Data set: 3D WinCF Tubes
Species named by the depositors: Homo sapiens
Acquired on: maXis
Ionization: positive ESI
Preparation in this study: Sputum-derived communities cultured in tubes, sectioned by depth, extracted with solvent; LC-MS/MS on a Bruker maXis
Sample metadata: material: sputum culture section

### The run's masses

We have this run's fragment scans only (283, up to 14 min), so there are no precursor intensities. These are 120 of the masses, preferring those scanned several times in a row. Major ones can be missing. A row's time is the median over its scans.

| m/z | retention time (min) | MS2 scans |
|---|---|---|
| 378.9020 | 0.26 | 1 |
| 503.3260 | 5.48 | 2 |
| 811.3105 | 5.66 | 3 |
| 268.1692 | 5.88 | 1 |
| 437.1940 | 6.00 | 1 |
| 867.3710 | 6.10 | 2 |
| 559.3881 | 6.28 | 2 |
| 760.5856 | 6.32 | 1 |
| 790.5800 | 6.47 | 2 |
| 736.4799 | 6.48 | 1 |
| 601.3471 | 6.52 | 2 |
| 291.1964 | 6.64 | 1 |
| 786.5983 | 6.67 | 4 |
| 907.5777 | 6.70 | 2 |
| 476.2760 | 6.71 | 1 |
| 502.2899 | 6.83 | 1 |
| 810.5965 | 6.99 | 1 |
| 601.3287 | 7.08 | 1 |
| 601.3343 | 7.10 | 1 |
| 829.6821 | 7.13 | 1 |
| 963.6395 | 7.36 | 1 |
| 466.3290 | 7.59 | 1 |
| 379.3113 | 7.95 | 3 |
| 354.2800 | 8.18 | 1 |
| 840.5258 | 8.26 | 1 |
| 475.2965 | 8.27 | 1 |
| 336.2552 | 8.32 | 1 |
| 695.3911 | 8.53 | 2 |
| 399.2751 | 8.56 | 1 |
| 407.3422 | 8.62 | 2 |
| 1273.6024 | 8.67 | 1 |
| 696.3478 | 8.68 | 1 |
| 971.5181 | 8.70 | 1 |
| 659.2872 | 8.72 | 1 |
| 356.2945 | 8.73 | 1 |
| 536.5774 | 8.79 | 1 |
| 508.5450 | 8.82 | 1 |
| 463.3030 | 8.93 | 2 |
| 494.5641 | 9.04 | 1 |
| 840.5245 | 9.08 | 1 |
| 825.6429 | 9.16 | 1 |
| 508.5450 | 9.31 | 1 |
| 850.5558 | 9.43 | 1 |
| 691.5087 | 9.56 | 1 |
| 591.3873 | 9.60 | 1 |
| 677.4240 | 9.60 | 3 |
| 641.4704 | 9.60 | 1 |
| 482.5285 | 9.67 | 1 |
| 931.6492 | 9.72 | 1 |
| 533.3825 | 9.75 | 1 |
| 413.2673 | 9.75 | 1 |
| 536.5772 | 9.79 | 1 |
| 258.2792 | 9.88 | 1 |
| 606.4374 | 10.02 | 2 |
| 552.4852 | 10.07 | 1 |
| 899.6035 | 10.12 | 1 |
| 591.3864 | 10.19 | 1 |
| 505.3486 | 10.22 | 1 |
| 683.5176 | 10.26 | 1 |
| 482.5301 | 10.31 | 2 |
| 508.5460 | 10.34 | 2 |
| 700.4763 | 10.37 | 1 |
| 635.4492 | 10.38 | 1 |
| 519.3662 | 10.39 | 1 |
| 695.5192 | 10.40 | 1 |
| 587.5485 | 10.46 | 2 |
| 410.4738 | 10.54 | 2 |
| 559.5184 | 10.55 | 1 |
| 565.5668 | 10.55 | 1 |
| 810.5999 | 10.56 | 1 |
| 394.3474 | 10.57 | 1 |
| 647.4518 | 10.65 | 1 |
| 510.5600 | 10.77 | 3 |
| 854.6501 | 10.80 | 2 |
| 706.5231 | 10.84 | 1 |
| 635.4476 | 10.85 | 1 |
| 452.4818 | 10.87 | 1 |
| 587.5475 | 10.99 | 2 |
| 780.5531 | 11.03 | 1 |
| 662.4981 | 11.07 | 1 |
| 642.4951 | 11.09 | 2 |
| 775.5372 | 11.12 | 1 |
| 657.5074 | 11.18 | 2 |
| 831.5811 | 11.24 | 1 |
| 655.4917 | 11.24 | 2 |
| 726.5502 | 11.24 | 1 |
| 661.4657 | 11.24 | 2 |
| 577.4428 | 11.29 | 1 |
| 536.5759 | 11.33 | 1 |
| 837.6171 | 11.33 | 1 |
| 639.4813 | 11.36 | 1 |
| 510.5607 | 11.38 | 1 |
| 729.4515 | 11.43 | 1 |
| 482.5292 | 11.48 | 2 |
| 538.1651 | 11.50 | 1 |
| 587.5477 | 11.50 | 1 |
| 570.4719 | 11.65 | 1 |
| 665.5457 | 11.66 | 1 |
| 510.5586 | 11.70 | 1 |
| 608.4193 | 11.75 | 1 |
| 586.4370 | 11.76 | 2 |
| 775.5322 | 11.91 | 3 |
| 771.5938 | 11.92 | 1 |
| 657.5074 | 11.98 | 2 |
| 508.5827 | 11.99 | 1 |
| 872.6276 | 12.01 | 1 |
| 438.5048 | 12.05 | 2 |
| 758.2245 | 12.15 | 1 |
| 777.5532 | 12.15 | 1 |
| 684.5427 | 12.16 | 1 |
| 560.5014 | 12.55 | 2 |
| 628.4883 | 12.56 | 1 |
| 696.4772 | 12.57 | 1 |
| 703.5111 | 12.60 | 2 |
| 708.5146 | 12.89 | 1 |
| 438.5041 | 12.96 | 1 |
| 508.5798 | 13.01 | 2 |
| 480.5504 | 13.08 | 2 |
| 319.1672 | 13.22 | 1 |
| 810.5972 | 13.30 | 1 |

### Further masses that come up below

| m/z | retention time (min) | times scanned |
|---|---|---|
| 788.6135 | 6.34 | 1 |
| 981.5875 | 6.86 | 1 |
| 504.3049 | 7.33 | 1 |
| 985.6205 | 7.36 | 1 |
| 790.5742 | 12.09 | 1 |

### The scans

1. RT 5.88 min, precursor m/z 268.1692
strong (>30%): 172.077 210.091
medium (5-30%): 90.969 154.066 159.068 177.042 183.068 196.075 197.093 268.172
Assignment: Likely formula C18H21NO ([M+H]+, ion C18H22NO+).

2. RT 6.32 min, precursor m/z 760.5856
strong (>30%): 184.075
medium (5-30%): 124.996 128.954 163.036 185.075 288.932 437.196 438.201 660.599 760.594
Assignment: PC 34:1, C42H82NO8P, [M+H]+; phosphatidylcholine by its class-specific fragments.
Assigned peaks: 660.599 = C39H83NO4P+

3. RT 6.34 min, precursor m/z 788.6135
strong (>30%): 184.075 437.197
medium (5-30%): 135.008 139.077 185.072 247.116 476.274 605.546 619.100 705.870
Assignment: Likely the lipid PC 36:1 (C44H86NO8P, [M+H]+).

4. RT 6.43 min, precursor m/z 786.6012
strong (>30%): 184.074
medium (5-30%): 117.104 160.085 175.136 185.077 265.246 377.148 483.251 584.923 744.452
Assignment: Fragments are those of a phosphatidylcholine. Mass fits PC 36:2, C44H84NO8P, as [M+H]+.
Assigned peaks: 377.148 = C20H26O5P+

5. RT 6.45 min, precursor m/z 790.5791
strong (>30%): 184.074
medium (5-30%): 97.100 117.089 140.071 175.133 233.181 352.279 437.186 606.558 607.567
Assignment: Tentatively the lipid PC O-38:6;O (C46H82NO8P, [M+H-H2O]+). A better scan would help confirm this.
Assigned peaks: 607.567 = C39H75O4+ | 175.133 = C9H19O3+ | 140.071 = C7H10NO2+ | 97.100 = C7H13+

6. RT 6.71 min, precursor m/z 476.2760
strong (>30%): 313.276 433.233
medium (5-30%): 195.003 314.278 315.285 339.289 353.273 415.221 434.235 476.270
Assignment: Likely the lipid LPE 16:0 (C21H44NO7P, [M+Na]+).
Assigned peaks: 476.270 = precursor | 433.233 = C19H39NaO7P+ | 415.221 = C19H37NaO6P+

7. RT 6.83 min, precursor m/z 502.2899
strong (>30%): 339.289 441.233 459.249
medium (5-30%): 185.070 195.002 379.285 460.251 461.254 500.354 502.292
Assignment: Likely formula C23H46NO7P ([M+Na]+, ion C23H46NNaO7P+). Class: Glycerophospholipids.
Assigned peaks: 502.292 = precursor | 459.249 = C21H41NaO7P+ | 441.233 = C21H39NaO6P+ | 339.289 = C21H39O3+ | 195.002 = C3H9NaO6P+

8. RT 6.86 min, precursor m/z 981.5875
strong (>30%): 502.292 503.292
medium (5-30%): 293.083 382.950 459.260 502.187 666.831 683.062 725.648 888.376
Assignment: Comes out with scan 7, and together they fit one molecule, C23H46NO7P, as [M+Na]+ there and [2M+Na]+ here. Likely the lipid LPE 18:1 (C23H46NO7P, [2M+Na]+). This ion alone may not settle the call.

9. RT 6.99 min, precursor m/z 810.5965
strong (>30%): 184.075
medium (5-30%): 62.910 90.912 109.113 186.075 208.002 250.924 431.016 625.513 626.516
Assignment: Fragments are those of a phosphatidylcholine. Mass fits PC 38:4, C46H84NO8P, as [M+H]+.
Assigned peaks: 186.075 = C8H12NO4+

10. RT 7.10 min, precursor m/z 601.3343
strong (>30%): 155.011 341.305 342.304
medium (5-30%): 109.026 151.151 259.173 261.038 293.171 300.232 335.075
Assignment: Tentatively the lipid LPI 18:0 (C27H53O12P, [M+H]+).
Assigned peaks: 341.305 = C21H41O3+ | 335.075 = C9H20O11P+ | 293.171 = C17H25O4+

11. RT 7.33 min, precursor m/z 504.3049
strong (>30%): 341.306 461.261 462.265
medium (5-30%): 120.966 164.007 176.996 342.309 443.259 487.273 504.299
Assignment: Tentatively the lipid LPE 18:0 (C23H48NO7P, [M+Na]+).
Assigned peaks: 504.299 = precursor | 487.273 = C23H45NaO7P+ | 461.261 = C21H43NaO7P+ | 341.306 = C21H41O3+ | 164.007 = C2H8NNaO4P+

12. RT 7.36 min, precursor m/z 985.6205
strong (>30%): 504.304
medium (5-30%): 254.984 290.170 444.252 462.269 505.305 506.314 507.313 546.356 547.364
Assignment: Comes out with scan 11, and the two masses fit one molecule, C23H48NO7P, as [M+Na]+ there and [2M+Na]+ here. Tentatively the lipid LPE 18:0 (C23H48NO7P, [2M+Na]+). This ion alone may not settle the call.

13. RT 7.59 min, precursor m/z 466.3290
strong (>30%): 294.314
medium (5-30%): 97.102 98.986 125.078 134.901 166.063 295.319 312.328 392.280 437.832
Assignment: Likely the lipid LPE O-18:1 (C23H48NO6P, [M+H]+).
Assigned peaks: 294.314 = C20H40N+ | 166.063 = C5H13NO3P+ | 97.102 = C7H13+

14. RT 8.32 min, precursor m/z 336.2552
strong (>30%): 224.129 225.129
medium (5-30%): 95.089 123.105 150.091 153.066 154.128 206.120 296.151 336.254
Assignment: Likely formula C20H33NO3 ([M+H]+, ion C20H34NO3+).

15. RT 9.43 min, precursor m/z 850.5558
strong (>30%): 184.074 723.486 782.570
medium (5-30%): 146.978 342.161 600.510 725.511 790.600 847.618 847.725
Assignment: Tentatively the lipid PS 41:6 (C47H80NO10P, [M+H]+).
Assigned peaks: 725.511 = C41H74O8P+

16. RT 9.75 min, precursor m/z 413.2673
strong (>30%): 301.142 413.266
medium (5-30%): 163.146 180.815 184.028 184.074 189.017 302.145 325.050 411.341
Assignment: [M+Na]+ of C24H38O4; a weak lead is Diisooctyl phthalate, CC(C)CCCCCOC(=O)c1ccccc1C(=O)OCCCCCC(C)C or something close to it.

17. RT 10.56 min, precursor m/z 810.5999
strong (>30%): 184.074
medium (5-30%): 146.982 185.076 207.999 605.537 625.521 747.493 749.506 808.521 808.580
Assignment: Likely the lipid PC 38:4 (C46H84NO8P, [M+H]+).

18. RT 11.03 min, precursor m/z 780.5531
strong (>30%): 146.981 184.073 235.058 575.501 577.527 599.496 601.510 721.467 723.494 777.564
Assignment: Tentatively the lipid PC 36:5 (C44H79NO8P, [M]+).
Assigned peaks: 723.494 = C41H72O8P+ | 577.527 = C34H74O4P+ | 575.501 = C37H67O4+ | 184.073 = C5H15NO4P+

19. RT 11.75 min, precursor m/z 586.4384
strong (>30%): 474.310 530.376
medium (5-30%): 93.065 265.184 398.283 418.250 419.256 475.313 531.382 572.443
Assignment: Likely formula C36H60NO3P ([M+H]+, ion C36H61NO3P+). A better scan would help confirm this.
Assigned peaks: 530.376 = C32H53NO3P+ | 474.310 = C28H45NO3P+ | 418.250 = C24H37NO3P+ | 398.283 = C22H41NO3P+
Ranked candidates for C36H60NO3P [M+H]+: CCCCN(CCCC)P(=O)(Oc1ccc(C(C)(C)C)cc1C(C)(C)C)Oc1ccc(C(C)(C)C)cc1C(C)(C)C (in silico): 0.09 | CC(C)(C)c1cc(C(C)(C)C)c(OP(N)(=O)Oc2c(C(C)(C)C)cc(C(C)(C)C)cc2C(C)(C)C)c(C(C)(C)C)c1 (in silico): 0.03 | not listed: 0.88

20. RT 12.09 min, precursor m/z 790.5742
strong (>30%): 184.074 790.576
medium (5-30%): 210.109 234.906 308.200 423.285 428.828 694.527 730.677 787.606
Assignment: [M+H]+ of PC O-38:7, C46H80NO7P (rule-based lipid annotation).
Assigned peaks: 790.576 = precursor | 694.527 = C44H73NO3P+ | 308.200 = C21H26NO+

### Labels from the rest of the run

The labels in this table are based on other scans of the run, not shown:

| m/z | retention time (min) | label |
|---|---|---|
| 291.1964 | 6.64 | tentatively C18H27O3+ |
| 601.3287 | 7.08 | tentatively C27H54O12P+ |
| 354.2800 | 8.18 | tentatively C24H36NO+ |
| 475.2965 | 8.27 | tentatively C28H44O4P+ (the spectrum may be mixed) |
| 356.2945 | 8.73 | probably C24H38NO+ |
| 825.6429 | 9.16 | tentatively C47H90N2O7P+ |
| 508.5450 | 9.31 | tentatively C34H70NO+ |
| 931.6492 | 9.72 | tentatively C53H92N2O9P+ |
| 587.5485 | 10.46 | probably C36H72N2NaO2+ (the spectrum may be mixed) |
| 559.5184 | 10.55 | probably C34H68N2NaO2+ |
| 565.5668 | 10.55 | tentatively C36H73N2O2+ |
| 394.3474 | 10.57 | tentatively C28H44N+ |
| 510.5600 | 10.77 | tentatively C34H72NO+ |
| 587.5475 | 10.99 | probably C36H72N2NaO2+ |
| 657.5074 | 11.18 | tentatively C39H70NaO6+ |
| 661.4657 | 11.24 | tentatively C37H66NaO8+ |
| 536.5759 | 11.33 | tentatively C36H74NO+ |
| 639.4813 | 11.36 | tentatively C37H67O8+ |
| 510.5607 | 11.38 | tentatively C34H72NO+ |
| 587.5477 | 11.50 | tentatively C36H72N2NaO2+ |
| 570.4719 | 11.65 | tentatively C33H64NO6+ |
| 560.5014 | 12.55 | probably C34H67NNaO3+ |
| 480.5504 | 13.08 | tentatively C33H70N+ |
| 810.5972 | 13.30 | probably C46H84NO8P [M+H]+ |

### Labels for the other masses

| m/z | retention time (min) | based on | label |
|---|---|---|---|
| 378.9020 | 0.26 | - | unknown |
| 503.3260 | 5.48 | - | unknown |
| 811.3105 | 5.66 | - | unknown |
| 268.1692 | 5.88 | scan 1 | probably C18H21NO [M+H]+ |
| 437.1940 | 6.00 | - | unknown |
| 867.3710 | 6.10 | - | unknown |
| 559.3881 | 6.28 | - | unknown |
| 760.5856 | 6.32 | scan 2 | PC 34:1, C42H82NO8P [M+H]+ |
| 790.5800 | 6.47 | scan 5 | tentatively PC O-38:6;O, C46H82NO8P [M+H-H2O]+ |
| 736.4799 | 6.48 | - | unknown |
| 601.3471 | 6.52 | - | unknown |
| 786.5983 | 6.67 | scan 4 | PC 36:2, C44H84NO8P [M+H]+ |
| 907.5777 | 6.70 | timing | probably [2M+H]+ of the molecule that gives 476.2760 (likely LPE 16:0) |
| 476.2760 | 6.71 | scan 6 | likely LPE 16:0, C21H44NO7P [M+Na]+ |
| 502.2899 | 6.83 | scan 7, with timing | probably [M+Na]+ of the molecule that gives 981.5875 (likely LPE 18:1) |
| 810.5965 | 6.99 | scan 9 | PC 38:4, C46H84NO8P [M+H]+ |
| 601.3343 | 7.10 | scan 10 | tentatively LPI 18:0, C27H53O12P [M+H]+ |
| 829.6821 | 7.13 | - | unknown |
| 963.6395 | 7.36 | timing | probably [2M+H]+ of the molecule that gives 504.3049 (tentatively LPE 18:0) |
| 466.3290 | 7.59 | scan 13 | likely LPE O-18:1, C23H48NO6P [M+H]+ |
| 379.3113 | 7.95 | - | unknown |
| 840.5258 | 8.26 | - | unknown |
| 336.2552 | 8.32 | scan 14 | probably C20H33NO3 [M+H]+ |
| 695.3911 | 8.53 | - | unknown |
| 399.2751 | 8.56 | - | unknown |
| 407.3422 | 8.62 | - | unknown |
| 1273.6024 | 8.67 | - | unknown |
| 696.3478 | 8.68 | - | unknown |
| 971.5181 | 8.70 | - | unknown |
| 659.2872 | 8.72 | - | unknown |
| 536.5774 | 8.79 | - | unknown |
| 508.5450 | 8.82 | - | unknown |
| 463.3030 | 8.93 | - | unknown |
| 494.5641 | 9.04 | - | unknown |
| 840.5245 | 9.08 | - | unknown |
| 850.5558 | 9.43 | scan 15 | tentatively PS 41:6, C47H80NO10P [M+H]+ |
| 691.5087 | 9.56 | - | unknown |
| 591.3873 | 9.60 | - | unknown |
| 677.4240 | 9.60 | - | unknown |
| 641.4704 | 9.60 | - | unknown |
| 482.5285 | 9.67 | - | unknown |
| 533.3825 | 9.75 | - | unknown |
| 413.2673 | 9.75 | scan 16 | tentatively Diisooctyl phthalate or an isomer, C24H38O4 [M+Na]+, usually a lab contaminant |
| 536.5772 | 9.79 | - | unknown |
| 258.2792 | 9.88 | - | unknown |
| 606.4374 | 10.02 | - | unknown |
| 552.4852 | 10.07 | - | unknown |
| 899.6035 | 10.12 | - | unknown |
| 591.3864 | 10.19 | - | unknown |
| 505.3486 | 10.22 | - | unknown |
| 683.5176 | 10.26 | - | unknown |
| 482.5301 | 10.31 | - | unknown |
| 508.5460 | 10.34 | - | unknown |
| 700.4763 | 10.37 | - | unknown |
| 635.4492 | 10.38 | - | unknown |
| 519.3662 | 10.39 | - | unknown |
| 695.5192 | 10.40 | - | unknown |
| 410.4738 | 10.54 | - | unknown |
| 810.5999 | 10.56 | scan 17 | likely PC 38:4, C46H84NO8P [M+H]+ |
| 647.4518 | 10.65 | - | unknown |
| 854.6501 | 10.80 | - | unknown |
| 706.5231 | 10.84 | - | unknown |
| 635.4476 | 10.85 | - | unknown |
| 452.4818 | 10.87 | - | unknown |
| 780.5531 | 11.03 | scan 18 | tentatively PC 36:5, C44H79NO8P [M]+ |
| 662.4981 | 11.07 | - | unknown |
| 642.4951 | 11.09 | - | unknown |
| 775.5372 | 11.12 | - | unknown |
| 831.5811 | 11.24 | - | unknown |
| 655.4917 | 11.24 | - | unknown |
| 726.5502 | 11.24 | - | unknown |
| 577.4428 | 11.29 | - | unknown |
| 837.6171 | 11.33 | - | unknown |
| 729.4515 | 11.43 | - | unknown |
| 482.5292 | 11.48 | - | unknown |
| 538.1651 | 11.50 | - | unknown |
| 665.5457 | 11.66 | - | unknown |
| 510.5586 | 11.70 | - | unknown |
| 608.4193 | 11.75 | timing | probably [M+Na]+ of the molecule that gives 586.4370 (C36H60NO3P) |
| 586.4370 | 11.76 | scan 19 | probably C36H60NO3P [M+H]+ |
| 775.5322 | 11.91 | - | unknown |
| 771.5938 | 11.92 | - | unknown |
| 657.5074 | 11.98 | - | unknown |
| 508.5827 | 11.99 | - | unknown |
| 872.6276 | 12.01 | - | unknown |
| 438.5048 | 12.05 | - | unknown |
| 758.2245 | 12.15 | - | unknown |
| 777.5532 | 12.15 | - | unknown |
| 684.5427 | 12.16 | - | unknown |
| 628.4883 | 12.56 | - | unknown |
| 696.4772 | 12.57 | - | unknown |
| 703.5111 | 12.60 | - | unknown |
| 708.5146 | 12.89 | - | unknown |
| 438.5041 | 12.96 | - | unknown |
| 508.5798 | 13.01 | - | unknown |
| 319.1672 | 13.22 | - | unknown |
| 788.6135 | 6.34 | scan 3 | likely PC 36:1, C44H86NO8P [M+H]+ |
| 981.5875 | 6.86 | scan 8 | likely LPE 18:1, C23H46NO7P [2M+Na]+ |
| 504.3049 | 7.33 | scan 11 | tentatively LPE 18:0, C23H48NO7P [M+Na]+ |
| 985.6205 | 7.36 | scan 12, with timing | probably [2M+Na]+ of the molecule that gives 504.3049 (tentatively LPE 18:0) |
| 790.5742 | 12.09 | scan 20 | PC O-38:7, C46H80NO7P [M+H]+ |

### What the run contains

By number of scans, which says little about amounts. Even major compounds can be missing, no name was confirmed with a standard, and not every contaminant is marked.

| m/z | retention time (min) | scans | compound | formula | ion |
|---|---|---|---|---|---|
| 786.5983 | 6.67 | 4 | PC 36:2 | C44H84NO8P | [M+H]+ |
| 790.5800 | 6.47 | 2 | tentatively PC O-38:6;O | C46H82NO8P | [M+H-H2O]+ |
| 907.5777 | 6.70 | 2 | likely LPE 16:0 | C21H44NO7P | probably [2M+H]+ |
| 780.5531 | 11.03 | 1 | tentatively PC 36:5 | C44H79NO8P | [M]+ |
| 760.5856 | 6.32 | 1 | PC 34:1 | C42H82NO8P | [M+H]+ |
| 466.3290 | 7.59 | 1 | likely LPE O-18:1 | C23H48NO6P | [M+H]+ |
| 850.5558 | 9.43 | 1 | tentatively PS 41:6 | C47H80NO10P | [M+H]+ |
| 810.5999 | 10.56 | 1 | likely PC 38:4 | C46H84NO8P | [M+H]+ |
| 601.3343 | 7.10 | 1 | tentatively LPI 18:0 | C27H53O12P | [M+H]+ |
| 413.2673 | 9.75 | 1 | tentatively Diisooctyl phthalate or an isomer, usually a lab contaminant | C24H38O4 | [M+Na]+ |
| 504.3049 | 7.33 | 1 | tentatively LPE 18:0 | C23H48NO7P | [M+Na]+ |
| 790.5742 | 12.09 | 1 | PC O-38:7 | C46H80NO7P | [M+H]+ |
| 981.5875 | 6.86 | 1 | likely LPE 18:1 | C23H46NO7P | [2M+Na]+ |
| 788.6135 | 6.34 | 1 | likely PC 36:1 | C44H86NO8P | [M+H]+ |